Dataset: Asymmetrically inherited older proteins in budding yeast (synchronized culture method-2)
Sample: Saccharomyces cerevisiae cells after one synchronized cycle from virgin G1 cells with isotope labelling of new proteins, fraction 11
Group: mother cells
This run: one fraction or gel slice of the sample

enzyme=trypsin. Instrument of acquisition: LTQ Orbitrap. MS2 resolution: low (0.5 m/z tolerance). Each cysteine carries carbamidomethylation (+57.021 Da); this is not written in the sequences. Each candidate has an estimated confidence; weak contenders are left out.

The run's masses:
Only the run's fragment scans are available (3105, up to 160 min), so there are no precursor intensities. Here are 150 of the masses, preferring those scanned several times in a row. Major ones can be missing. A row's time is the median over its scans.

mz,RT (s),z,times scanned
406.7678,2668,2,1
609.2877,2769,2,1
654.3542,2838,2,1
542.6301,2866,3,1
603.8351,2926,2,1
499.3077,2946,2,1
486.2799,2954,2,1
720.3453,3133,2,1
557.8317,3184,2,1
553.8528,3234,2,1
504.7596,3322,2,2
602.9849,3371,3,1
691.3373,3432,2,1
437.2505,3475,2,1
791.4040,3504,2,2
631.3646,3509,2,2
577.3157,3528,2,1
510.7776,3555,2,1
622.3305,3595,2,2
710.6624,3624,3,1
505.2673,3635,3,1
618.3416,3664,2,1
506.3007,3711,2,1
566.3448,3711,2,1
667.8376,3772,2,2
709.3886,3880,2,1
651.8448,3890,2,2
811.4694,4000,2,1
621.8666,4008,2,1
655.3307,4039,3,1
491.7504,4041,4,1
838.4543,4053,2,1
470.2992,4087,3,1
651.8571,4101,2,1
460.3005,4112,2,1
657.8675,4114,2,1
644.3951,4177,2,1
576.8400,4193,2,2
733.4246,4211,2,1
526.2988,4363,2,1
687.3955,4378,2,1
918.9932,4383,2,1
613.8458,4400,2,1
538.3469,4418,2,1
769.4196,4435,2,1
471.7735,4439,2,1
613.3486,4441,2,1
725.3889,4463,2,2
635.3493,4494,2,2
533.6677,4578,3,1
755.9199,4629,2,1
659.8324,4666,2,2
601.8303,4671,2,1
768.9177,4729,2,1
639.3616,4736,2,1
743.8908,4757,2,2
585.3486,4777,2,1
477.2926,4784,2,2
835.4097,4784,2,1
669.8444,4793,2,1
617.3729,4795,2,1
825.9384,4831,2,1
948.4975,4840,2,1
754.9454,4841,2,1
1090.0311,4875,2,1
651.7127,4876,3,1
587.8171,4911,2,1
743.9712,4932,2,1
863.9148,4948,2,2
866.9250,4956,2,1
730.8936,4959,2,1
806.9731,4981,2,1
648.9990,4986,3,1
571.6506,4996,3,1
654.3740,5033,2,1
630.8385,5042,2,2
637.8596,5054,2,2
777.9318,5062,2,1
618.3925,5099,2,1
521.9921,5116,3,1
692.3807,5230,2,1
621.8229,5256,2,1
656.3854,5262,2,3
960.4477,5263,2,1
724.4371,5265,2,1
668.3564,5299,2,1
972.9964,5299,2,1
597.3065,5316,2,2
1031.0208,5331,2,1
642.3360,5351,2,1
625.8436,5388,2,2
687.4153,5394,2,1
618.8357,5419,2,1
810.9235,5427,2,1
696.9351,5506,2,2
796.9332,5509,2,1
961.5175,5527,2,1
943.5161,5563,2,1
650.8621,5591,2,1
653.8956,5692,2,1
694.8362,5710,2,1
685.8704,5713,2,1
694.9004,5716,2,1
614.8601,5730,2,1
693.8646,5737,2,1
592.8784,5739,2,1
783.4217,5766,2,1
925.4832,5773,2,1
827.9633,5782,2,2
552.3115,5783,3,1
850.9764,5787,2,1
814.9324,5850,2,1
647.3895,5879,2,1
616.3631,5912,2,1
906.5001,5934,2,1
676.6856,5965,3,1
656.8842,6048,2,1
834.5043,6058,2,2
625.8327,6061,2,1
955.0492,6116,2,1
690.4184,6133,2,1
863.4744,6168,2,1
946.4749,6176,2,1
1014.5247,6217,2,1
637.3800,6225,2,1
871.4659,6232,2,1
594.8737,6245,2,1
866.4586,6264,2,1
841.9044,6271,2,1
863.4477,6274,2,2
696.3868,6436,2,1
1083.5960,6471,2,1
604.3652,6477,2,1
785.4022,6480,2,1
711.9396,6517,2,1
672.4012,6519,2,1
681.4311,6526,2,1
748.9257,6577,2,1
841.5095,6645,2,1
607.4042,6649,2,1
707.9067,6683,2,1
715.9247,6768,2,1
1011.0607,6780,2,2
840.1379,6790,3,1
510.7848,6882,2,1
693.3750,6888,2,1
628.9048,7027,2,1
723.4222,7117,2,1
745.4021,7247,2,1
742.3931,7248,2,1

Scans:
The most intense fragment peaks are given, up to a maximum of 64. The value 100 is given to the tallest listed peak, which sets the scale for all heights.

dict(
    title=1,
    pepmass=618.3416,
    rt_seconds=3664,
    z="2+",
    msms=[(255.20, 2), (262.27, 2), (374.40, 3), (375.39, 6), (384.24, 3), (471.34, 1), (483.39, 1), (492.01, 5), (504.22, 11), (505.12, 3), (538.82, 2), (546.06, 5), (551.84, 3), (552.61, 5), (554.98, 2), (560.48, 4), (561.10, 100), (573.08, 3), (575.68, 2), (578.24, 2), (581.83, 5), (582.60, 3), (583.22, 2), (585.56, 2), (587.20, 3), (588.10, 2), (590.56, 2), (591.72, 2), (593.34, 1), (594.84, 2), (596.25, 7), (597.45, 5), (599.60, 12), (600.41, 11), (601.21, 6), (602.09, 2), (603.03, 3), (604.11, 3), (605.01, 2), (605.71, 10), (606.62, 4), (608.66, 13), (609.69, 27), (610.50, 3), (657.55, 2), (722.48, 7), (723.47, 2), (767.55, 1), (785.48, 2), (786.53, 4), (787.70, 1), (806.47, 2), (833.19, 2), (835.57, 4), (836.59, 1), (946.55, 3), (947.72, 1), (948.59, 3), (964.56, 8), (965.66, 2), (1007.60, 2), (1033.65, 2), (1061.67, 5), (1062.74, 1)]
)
First choice: DREIVATYLR
Confidence in the match: high
Assignments:
- 384.24: b3-NH3+
- 561.10: y9++
- 609.69: precursor-H2O++
- 722.48: y6+
- 723.47: y6+ 13C
- 785.48: b7+
- 835.57: y7+
- 836.59: y7+ 13C
- 946.55: y8-H2O+
- 947.72: y8-H2O+ 13C
- 948.59: b8+
- 964.56: y8+
- 965.66: y8+ 13C
- 1061.67: b9+
- 1062.74: b9+ 13C

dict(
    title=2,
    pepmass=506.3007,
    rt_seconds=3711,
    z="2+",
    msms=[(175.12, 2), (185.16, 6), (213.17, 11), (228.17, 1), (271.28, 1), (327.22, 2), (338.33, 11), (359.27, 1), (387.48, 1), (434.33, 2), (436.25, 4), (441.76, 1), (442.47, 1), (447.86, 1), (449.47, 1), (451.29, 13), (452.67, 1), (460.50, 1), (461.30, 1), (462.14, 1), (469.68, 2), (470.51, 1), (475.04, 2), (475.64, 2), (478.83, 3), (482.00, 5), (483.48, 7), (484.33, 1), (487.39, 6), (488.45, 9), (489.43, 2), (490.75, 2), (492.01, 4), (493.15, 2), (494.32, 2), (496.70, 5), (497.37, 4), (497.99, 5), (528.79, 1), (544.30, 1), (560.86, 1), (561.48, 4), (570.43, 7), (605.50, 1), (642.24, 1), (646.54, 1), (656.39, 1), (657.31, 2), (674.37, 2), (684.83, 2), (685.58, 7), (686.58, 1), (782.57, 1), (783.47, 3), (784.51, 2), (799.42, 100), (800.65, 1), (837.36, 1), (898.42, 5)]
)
First choice: IVNDLIYR[+6.0201]
Confidence in the match: fairly high
Assignments:
- 185.16: a2+
- 213.17: b2+
- 497.37: precursor-H2O++
- 570.43: y4+
- 799.42: y6+
- 898.42: y7+

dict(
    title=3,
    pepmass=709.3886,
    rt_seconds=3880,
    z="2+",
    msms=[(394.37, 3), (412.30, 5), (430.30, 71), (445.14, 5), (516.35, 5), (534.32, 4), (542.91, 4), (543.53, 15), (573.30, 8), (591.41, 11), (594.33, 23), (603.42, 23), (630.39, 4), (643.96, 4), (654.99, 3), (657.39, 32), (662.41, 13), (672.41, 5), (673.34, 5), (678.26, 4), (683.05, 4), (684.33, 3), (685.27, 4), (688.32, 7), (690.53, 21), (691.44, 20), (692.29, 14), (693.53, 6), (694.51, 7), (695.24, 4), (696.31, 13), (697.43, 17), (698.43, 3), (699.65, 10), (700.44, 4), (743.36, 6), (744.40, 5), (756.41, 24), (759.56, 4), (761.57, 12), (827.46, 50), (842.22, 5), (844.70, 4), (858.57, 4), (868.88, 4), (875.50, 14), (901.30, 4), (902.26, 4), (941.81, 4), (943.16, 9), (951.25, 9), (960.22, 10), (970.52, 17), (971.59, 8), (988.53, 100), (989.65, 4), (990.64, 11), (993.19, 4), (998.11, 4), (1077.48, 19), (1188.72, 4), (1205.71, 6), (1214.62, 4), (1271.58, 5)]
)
First choice: IVQSYAVNLPEGK
Confidence in the match: high
Assignments:
- 412.30: y4-H2O+
- 430.30: y4+
- 543.53: y5+
- 573.30: b5-H2O+
- 591.41: b5+
- 594.33: y11-H2O++
- 603.42: y11++
- 657.39: y6+
- 662.41: b6+
- 743.36: b7-H2O+
- 756.41: y7+
- 761.57: b7+
- 827.46: y8+
- 858.57: b8-NH3+
- 875.50: b8+
- 970.52: b9-H2O+
- 988.53: b9+
- 989.65: b9+ 13C
- 990.64: y9+
- 1077.48: y10+
- 1188.72: y11-NH3+
- 1205.71: y11+
- 1214.62: b11+
- 1271.58: b12+

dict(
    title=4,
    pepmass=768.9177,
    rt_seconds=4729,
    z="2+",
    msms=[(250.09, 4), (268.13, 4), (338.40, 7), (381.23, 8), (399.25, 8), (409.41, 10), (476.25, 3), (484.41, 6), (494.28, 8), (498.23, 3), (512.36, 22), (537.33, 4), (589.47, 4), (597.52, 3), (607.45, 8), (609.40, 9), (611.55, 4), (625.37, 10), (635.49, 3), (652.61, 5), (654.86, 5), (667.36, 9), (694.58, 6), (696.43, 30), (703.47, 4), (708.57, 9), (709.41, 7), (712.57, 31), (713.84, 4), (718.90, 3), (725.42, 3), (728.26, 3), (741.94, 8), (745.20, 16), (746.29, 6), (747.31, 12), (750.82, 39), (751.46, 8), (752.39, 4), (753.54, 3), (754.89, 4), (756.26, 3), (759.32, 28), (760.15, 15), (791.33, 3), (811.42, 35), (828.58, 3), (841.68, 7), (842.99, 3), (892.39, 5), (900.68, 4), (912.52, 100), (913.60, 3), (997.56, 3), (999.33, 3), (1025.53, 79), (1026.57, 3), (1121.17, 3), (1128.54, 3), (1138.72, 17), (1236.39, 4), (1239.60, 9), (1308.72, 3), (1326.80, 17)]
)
First choice: IPSTLITDSSIAYR
Confidence in the match: high
Assignments:
- 381.23: b4-H2O+
- 399.25: b4+
- 409.41: y3+
- 484.41: a5+
- 494.28: b5-H2O+
- 512.36: b5+
- 597.52: a6+
- 607.45: b6-H2O+
- 609.40: y5+
- 625.37: b6+
- 696.43: y6+
- 708.57: b7-H2O+
- 712.57: y13++
- 811.42: y7+
- 912.52: y8+
- 913.60: y8+ 13C
- 997.56: b10-H2O+
- 1025.53: y9+
- 1026.57: y9+ 13C
- 1128.54: b11+
- 1138.72: y10+
- 1239.60: y11+
- 1308.72: y12-H2O+
- 1326.80: y12+

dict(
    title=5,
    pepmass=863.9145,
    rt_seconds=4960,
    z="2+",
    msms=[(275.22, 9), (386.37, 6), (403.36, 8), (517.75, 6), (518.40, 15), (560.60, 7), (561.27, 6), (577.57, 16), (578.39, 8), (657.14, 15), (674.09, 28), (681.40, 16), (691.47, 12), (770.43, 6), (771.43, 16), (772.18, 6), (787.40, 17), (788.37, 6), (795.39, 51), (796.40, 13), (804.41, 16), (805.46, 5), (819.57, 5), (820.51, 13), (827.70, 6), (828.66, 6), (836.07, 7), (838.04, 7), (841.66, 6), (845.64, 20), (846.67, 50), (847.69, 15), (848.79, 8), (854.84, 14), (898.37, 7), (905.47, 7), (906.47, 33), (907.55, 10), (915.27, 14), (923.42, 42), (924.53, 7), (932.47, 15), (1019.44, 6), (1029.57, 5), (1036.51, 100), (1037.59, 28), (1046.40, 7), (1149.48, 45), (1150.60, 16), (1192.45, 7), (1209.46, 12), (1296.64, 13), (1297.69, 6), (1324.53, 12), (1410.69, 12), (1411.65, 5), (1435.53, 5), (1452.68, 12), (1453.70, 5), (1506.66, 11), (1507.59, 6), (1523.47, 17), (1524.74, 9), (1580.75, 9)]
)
First choice: GQMNFILQNYDQAGK
Confidence in the match: high
Assignments:
- 275.22: y3+
- 403.36: y4+
- 518.40: y5+
- 561.27: b5-NH3+
- 681.40: y6+
- 691.47: b6+
- 771.43: y13++
- 787.40: b7-NH3+
- 788.37: b7-NH3+ 13C
- 795.39: y7+
- 796.40: y7+ 13C
- 804.41: b7+
- 805.46: b7+ 13C
- 854.84: precursor-H2O++
- 905.47: y8-H2O+
- 906.47: y8-NH3+
- 907.55: y8-NH3+ 13C
- 923.42: y8+
- 924.53: y8+ 13C
- 932.47: b8+
- 1019.44: y9-NH3+
- 1029.57: b9-NH3+
- 1036.51: y9+
- 1037.59: y9+ 13C
- 1046.40: b9+
- 1149.48: y10+
- 1150.60: y10+ 13C
- 1192.45: b10-NH3+
- 1209.46: b10+
- 1296.64: y11+
- 1297.69: y11+ 13C
- 1324.53: b11+
- 1410.69: y12+
- 1411.65: y12+ 13C
- 1435.53: b12-NH3+
- 1452.68: b12+
- 1453.70: b12+ 13C
- 1506.66: b13-NH3+
- 1507.59: b13-NH3+ 13C
- 1524.74: y13-NH3+
- 1580.75: b14+

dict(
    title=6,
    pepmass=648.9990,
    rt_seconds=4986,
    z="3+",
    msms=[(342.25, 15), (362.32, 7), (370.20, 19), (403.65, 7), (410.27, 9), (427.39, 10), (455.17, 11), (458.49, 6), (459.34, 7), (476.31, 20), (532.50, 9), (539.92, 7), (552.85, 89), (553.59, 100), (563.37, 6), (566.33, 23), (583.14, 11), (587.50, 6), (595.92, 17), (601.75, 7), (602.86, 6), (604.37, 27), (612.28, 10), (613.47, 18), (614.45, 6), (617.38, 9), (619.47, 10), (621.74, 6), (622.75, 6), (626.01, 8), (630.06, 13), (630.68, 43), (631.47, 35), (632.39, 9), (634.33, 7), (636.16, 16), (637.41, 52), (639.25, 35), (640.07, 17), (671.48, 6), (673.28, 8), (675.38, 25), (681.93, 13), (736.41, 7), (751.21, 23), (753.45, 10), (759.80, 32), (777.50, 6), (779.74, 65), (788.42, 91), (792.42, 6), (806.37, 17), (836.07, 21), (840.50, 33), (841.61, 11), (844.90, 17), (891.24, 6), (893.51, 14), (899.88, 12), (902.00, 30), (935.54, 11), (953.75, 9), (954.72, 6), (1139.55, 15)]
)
First choice: AANLGGVAVSGLEMAQNSQK
Confidence in the match: high
Assignments:
- 342.25: a4+
- 362.32: y3+
- 370.20: b4+
- 403.65: y7++
- 410.27: b5-NH3+
- 427.39: b5+
- 476.31: y4+
- 553.59: y10++
- 566.33: b7-NH3+
- 604.37: y5+
- 636.16: b14++
- 637.41: b8-NH3+ or y12-H2O++
- 671.48: b15++
- 675.38: y6+
- 681.93: y13++
- 736.41: b9-NH3+
- 753.45: b9+
- 759.80: y15++
- 788.42: y16++
- 792.42: b17++
- 806.37: y7+
- 836.07: b18++ or y17-H2O++
- 840.50: b10+
- 841.61: b10+ 13C
- 844.90: y17++
- 899.88: b19++
- 902.00: y18++
- 935.54: y8+
- 1139.55: b13+

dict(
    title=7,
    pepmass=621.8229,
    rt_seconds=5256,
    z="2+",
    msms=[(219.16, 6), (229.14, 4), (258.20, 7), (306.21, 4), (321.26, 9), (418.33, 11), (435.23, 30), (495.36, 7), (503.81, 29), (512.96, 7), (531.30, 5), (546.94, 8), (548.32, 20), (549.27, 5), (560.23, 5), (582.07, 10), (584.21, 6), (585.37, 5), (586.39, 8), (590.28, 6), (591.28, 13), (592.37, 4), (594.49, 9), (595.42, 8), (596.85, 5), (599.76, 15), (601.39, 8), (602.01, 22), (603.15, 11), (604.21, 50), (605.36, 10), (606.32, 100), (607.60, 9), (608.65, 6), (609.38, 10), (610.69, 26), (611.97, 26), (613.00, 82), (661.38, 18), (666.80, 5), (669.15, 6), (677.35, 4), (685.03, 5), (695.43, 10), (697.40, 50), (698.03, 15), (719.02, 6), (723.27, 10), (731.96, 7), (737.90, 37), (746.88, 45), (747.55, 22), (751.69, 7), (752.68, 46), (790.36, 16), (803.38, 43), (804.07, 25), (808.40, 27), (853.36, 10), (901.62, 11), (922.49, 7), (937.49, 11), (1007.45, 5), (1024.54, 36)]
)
First choice: AFSFELLNSSK
Confidence in the match: high
Assignments:
- 219.16: b2+
- 306.21: b3+
- 321.26: y3+
- 435.23: y4+ or b4-H2O+
- 503.81: y9-H2O++
- 512.96: y9++
- 531.30: y5-NH3+
- 548.32: y5+
- 549.27: y5+ 13C
- 586.39: y10++
- 613.00: precursor-H2O++
- 661.38: y6+
- 677.35: b6-H2O+
- 695.43: b6+
- 790.36: y7+
- 808.40: b7+
- 922.49: b8+
- 937.49: y8+
- 1007.45: y9-NH3+
- 1024.54: y9+

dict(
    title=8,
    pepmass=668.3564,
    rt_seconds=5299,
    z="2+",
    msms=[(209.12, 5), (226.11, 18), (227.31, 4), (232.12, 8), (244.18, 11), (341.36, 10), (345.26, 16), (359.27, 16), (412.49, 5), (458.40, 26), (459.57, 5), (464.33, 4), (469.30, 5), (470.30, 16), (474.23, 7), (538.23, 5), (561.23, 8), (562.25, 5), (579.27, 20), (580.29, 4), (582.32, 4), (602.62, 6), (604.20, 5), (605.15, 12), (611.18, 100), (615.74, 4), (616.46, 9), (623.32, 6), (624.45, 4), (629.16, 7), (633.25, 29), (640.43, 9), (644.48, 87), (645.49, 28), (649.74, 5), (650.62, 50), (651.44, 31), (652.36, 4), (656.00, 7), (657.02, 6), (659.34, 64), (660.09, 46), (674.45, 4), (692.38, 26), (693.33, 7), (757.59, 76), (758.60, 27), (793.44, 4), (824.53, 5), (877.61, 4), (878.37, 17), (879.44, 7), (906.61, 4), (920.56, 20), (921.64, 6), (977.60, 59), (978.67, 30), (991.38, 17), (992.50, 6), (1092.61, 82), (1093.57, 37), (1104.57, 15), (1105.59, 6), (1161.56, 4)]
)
First choice: DKDGYIWILGR
Confidence in the match: high
Assignments:
- 226.11: b2-H2O+
- 232.12: y2+
- 244.18: b2+
- 345.26: y3+
- 359.27: b3+
- 458.40: y4+
- 459.57: y4+ 13C
- 561.23: b5-H2O+
- 579.27: b5+
- 580.29: b5+ 13C
- 611.18: y10++
- 644.48: y5+
- 645.49: y5+ 13C
- 659.34: precursor-H2O++
- 674.45: b6-H2O+
- 692.38: b6+
- 693.33: b6+ 13C
- 757.59: y6+
- 758.60: y6+ 13C
- 878.37: b7+
- 879.44: b7+ 13C
- 920.56: y7+
- 921.64: y7+ 13C
- 977.60: y8+
- 978.67: y8+ 13C
- 991.38: b8+
- 992.50: b8+ 13C
- 1092.61: y9+
- 1093.57: y9+ 13C
- 1104.57: b9+
- 1105.59: b9+ 13C
- 1161.56: b10+

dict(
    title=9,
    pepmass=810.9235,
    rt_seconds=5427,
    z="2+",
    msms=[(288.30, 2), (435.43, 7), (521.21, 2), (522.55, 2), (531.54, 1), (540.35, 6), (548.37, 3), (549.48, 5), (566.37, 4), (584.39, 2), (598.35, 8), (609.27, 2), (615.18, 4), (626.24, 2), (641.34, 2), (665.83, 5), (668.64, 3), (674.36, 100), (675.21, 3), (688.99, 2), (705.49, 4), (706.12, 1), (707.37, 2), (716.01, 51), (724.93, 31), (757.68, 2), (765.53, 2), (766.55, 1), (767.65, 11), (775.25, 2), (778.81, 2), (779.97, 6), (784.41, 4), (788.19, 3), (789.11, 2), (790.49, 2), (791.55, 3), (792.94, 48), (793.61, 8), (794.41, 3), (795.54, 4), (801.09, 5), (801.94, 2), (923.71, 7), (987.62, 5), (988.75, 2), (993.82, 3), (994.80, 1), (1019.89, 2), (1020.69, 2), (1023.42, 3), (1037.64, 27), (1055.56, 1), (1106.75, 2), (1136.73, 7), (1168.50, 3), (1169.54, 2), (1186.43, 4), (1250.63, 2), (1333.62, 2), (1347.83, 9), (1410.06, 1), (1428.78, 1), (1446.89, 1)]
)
First choice: ATTPNVNDPIYFLR
Confidence in the match: high
Assignments:
- 288.30: y2+
- 435.43: y3+
- 566.37: b6-H2O+
- 584.39: b6+
- 598.35: y4+
- 674.36: y11++
- 716.01: y12-H2O++
- 724.93: y12++
- 791.55: y6-NH3+
- 795.54: b8-H2O+
- 923.71: y7+
- 1037.64: y8+
- 1136.73: y9+
- 1333.62: b12+
- 1347.83: y11+
- 1428.78: b13-H2O+

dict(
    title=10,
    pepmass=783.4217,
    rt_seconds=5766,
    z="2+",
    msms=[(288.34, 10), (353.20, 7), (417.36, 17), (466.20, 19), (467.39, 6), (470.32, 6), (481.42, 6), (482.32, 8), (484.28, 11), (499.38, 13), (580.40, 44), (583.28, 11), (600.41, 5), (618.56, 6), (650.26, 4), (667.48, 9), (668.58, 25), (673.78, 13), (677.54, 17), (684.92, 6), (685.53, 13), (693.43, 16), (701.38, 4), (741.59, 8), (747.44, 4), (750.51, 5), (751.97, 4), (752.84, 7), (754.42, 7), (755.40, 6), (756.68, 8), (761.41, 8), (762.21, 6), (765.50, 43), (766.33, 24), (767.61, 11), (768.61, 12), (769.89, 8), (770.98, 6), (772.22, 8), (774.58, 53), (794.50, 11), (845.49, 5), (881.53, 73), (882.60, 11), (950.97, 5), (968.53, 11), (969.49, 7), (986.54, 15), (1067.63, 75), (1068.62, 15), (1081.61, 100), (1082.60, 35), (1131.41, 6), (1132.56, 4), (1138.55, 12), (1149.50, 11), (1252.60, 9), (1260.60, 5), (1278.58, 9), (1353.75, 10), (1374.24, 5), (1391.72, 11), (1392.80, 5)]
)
First choice: VLTNAWSTLYEIR
Confidence in the match: high
Assignments:
- 288.34: y2+
- 417.36: y3+
- 481.42: b5-H2O+
- 482.32: b5-NH3+
- 499.38: b5+
- 580.40: y4+
- 667.48: b6-H2O+
- 677.54: y11++
- 685.53: b6+
- 693.43: y5+
- 754.42: b7-H2O+
- 774.58: precursor-H2O++
- 794.50: y6+
- 845.49: a8+
- 881.53: y7+
- 882.60: y7+ 13C
- 968.53: b9-H2O+
- 986.54: b9+
- 1067.63: y8+
- 1068.62: y8+ 13C
- 1138.55: y9+
- 1252.60: y10+
- 1260.60: b11-H2O+
- 1278.58: b11+
- 1353.75: y11+
- 1391.72: b12+
- 1392.80: b12+ 13C

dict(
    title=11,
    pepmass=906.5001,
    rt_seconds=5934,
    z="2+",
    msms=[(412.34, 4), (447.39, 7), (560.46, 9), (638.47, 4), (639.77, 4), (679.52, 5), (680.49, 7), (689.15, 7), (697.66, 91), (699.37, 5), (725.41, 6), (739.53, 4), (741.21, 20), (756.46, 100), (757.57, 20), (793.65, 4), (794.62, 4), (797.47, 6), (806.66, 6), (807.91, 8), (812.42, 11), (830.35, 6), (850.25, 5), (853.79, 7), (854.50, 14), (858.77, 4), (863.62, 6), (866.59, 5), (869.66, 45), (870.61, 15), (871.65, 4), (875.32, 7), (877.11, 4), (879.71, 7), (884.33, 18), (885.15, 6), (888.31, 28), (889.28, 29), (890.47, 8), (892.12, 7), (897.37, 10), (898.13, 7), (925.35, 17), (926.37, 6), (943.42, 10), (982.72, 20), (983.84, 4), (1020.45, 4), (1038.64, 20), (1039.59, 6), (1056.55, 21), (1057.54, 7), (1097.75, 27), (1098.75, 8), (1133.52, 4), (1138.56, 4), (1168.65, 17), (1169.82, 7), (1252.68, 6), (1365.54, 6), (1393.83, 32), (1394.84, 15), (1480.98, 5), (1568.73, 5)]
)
First choice: ISMSPQADILPVINSVK
Confidence in the match: high
Assignments:
- 447.39: y4+
- 560.46: y5+
- 697.66: y13++
- 739.53: y7-NH3+
- 741.21: y14++
- 756.46: y7+
- 757.57: y7+ 13C
- 806.66: y15++
- 812.42: b8-H2O+
- 830.35: b8+
- 869.66: y8+
- 870.61: y8+ 13C
- 897.37: precursor-H2O++
- 925.35: b9-H2O+
- 943.42: b9+
- 982.72: y9+
- 983.84: y9+ 13C
- 1038.64: b10-H2O+
- 1056.55: b10+
- 1057.54: b10+ 13C
- 1097.75: y10+
- 1098.75: y10+ 13C
- 1168.65: y11+
- 1169.82: y11+ 13C
- 1252.68: b12+
- 1393.83: y13+
- 1394.84: y13+ 13C
- 1480.98: y14+

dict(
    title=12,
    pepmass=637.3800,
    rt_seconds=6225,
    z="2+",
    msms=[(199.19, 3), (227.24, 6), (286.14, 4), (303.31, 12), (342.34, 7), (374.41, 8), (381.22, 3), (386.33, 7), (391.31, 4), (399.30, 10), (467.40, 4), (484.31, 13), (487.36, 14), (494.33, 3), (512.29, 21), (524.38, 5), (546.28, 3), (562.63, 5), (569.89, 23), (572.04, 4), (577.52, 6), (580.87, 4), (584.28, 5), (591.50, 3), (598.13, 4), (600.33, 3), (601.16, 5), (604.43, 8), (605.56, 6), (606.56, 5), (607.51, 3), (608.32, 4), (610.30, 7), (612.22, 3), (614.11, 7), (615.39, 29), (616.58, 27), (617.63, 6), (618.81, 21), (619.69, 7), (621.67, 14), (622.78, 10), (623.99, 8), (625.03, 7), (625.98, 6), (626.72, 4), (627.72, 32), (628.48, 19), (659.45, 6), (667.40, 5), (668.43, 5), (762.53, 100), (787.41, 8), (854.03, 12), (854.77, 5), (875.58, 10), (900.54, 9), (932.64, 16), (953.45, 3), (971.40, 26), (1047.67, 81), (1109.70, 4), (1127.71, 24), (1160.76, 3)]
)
First choice: ILDGIFQIAGVK
Confidence in the match: high
Assignments:
- 199.19: a2+
- 227.24: b2+
- 286.14: y3-NH3+
- 303.31: y3+
- 342.34: b3+
- 374.41: y4+
- 381.22: b4-H2O+
- 399.30: b4+
- 484.31: a5+
- 487.36: y5+
- 494.33: b5-H2O+
- 512.29: b5+
- 524.38: y10++
- 580.87: y11++
- 615.39: y6+
- 659.45: b6+
- 762.53: y7+
- 787.41: b7+
- 875.58: y8+
- 900.54: b8+
- 932.64: y9+
- 1047.67: y10+
- 1109.70: b11-H2O+
- 1127.71: b11+
- 1160.76: y11+

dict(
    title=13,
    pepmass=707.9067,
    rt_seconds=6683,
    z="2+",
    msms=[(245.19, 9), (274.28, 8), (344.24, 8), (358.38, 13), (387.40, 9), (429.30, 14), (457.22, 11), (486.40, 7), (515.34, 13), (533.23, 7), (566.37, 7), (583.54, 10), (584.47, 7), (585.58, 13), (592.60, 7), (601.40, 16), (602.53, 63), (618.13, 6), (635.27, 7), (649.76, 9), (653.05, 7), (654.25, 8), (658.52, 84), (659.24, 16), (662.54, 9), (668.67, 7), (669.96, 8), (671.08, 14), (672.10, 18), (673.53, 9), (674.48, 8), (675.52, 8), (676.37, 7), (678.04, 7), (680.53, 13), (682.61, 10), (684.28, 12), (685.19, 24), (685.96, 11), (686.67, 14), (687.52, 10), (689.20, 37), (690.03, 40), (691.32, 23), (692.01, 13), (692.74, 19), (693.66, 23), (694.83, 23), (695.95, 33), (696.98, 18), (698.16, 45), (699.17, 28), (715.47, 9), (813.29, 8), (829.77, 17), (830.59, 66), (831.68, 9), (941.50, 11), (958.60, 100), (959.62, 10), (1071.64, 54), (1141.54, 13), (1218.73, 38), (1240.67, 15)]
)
First choice: VPFLQDISQLVR
Confidence in the match: high
Assignments:
- 274.28: y2+
- 344.24: b3+
- 358.38: y6++
- 387.40: y3+
- 429.30: a4+
- 457.22: b4+
- 515.34: y4+
- 602.53: y5+
- 658.52: y11++
- 715.47: y6+
- 830.59: y7+
- 831.68: y7+ 13C
- 958.60: y8+
- 959.62: y8+ 13C
- 1071.64: y9+
- 1141.54: b10+
- 1218.73: y10+
- 1240.67: b11+

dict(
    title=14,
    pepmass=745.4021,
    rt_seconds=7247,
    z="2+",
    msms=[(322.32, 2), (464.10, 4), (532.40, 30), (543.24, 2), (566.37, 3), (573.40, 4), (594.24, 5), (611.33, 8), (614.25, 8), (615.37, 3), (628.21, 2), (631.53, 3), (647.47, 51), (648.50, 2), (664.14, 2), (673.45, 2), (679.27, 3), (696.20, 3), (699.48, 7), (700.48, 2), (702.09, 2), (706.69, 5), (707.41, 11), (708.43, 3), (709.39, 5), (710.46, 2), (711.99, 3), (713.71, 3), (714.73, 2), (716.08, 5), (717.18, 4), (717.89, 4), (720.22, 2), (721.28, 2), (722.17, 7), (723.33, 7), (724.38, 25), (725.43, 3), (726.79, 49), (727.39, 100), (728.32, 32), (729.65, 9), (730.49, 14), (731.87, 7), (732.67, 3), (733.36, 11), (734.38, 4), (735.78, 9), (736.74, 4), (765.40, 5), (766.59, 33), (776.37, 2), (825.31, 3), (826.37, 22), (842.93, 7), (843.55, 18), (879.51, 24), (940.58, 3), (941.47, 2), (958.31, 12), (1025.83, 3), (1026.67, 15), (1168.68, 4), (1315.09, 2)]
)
First choice: AFNMFILDPIFR[+6.0201]
Confidence in the match: very low
Assignments:
- 464.10: b4+
- 594.24: b5-NH3+
- 611.33: b5+
- 707.41: b6-NH3+
- 708.43: b6-NH3+ 13C
- 724.38: b6+
- 725.43: b6+ 13C
- 766.59: y6+
- 879.51: y7+
- 1026.67: y8+

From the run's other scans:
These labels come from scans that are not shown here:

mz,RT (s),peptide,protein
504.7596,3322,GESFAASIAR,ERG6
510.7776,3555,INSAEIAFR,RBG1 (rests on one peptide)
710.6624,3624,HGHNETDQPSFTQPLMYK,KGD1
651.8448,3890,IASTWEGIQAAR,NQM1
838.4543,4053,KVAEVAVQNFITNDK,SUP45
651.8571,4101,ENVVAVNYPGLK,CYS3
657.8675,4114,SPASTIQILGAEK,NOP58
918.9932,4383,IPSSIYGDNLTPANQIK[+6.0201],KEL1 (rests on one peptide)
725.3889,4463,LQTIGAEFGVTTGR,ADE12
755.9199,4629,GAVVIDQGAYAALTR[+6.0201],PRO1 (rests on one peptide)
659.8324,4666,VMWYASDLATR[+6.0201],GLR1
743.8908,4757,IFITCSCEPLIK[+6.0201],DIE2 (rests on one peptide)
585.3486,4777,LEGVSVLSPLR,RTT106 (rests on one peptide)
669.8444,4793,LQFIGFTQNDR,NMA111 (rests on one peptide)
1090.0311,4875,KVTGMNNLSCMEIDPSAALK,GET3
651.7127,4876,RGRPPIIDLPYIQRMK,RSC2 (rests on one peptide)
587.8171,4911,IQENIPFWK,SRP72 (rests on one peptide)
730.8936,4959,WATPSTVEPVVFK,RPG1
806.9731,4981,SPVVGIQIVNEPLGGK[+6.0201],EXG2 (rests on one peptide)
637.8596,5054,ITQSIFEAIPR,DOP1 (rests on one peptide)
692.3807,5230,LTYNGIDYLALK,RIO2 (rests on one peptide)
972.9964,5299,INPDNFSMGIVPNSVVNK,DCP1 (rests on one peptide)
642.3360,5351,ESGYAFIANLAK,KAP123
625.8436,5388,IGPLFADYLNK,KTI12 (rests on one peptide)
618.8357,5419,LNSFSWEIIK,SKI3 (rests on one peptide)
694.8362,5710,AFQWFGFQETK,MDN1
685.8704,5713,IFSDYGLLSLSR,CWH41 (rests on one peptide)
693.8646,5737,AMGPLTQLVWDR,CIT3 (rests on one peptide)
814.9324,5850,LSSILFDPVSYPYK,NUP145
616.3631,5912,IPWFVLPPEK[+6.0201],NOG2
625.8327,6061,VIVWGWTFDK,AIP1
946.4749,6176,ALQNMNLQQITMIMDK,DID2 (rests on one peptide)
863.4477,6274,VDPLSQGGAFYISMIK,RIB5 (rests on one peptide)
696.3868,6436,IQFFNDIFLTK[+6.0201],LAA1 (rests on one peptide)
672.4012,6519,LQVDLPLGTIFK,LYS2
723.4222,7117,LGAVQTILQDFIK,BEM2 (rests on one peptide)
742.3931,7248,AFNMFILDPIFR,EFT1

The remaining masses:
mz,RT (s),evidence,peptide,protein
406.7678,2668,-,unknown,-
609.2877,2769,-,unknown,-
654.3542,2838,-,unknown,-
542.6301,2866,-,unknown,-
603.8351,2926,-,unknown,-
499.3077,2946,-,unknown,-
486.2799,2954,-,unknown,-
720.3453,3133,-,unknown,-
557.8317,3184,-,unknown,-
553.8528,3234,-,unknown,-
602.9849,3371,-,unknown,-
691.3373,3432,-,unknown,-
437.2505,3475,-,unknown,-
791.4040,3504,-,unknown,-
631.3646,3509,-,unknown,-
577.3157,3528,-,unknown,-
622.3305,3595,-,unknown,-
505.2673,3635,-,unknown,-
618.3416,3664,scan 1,DREIVATYLR,AAP1
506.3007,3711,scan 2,IVNDLIYR[+6.0201],SEC21
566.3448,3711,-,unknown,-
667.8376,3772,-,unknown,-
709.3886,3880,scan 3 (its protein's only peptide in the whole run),IVQSYAVNLPEGK,LYS4 (rests on one peptide)
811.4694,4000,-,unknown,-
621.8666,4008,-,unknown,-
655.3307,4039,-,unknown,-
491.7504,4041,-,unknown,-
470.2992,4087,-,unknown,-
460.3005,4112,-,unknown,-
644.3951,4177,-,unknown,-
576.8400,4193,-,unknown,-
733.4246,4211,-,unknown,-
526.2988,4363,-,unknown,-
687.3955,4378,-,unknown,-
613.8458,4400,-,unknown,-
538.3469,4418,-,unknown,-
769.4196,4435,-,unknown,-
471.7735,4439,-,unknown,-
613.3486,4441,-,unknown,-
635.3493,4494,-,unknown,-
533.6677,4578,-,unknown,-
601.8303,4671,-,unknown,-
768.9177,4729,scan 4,IPSTLITDSSIAYR,MRI1
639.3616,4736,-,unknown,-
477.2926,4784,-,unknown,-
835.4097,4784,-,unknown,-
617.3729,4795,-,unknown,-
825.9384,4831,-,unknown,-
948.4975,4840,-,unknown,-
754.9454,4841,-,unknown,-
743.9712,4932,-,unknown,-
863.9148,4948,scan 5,GQMNFILQNYDQAGK,TOM70
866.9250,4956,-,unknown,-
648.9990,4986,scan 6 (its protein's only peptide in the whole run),AANLGGVAVSGLEMAQNSQK,GDH3 (rests on one peptide)
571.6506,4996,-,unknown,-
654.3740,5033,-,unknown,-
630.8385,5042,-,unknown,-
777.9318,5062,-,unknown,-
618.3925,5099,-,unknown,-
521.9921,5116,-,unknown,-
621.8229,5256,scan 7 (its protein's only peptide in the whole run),AFSFELLNSSK,GAD1 (rests on one peptide)
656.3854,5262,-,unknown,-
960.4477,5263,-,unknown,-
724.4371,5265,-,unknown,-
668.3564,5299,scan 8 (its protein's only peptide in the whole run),DKDGYIWILGR,ACS1 (rests on one peptide)
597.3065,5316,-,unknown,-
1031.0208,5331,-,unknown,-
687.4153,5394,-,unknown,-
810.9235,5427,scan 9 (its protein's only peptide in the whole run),ATTPNVNDPIYFLR,SSH1 (rests on one peptide)
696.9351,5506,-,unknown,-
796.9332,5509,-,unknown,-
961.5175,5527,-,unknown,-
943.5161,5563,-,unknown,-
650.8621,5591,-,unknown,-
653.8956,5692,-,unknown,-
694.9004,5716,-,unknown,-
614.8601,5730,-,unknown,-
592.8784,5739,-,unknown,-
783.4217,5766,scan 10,VLTNAWSTLYEIR,YPP1
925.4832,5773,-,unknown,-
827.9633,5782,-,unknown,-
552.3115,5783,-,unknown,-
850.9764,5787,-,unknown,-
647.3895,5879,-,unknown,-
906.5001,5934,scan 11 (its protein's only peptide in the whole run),ISMSPQADILPVINSVK,HIR2 (rests on one peptide)
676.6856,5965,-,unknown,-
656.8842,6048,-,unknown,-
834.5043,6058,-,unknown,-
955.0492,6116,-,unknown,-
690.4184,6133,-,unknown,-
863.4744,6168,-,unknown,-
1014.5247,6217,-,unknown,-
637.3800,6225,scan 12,ILDGIFQIAGVK,HTS1
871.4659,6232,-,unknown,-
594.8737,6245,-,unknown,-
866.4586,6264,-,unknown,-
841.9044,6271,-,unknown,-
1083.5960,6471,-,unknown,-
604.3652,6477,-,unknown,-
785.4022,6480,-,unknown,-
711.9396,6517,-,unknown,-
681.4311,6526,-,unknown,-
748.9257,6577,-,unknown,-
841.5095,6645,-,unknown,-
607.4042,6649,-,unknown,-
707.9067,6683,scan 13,VPFLQDISQLVR,GCN1
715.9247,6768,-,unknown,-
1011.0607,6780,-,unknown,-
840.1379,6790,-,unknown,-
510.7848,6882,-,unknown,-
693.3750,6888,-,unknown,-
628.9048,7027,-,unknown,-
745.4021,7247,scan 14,AFNMFILDPIFR[+6.0201] (only a guess),"EFT1, if the peptide is right"

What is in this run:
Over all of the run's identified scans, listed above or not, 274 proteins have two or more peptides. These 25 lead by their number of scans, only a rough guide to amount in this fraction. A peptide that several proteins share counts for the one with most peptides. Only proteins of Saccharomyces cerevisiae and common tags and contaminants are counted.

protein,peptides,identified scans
"Enolase 2 (ENO2, P00925) (or a close relative)",3,32
"Ribosome-associated molecular chaperone SSB2 (SSB2, P40150)",5,27
"S-adenosylmethionine synthase 2 (SAM2, P19358)",4,23
"Elongation factor 2 (EFT1, P32324)",8,19
"Heat shock protein homolog SSE1 (SSE1, P32589)",3,15
"Multifunctional protein URA2 (URA2, P07259)",11,14
"Peroxiredoxin AHP1 (AHP1, P38013)",3,13
"Elongation factor 1-alpha (TEF1, P02994)",5,12
"Small ribosomal subunit protein eS8A (RPS8A, P0CX39)",2,12
"Acetyl-CoA carboxylase (ACC1, Q00955)",9,10
"Fatty acid synthase subunit alpha (FAS2, P19097)",9,10
"Pyruvate kinase 1 (CDC19, P00549)",7,10
"Pyruvate decarboxylase isozyme 1 (PDC1, P06169)",3,10
"Fructose-bisphosphate aldolase (FBA1, P14540)",5,9
"Large ribosomal subunit protein uL14A (RPL23A, P0CX41)",2,9
"ATP-dependent 6-phosphofructokinase subunit alpha (PFK1, P16861)",7,8
"ATP synthase subunit beta, mitochondrial (ATP2, P00830)",7,8
"Heat shock protein SSA1 (SSA1, P10591)",6,8
"Lysine--tRNA ligase, cytoplasmic (KRS1, P15180)",6,8
"Keratin, type II cytoskeletal 1 (KRT1, P04264, Homo sapiens), a common contaminant",6,8
"Hexokinase-2 (HXK2, P04807)",5,8
"Phosphoglycerate kinase (PGK1, P00560)",3,8
"Cystathionine beta-synthase (CYS4, P32582)",7,7
"Heat shock protein 104 (HSP104, P31539)",7,7
"Importin subunit beta-4 (KAP123, P40069)",7,7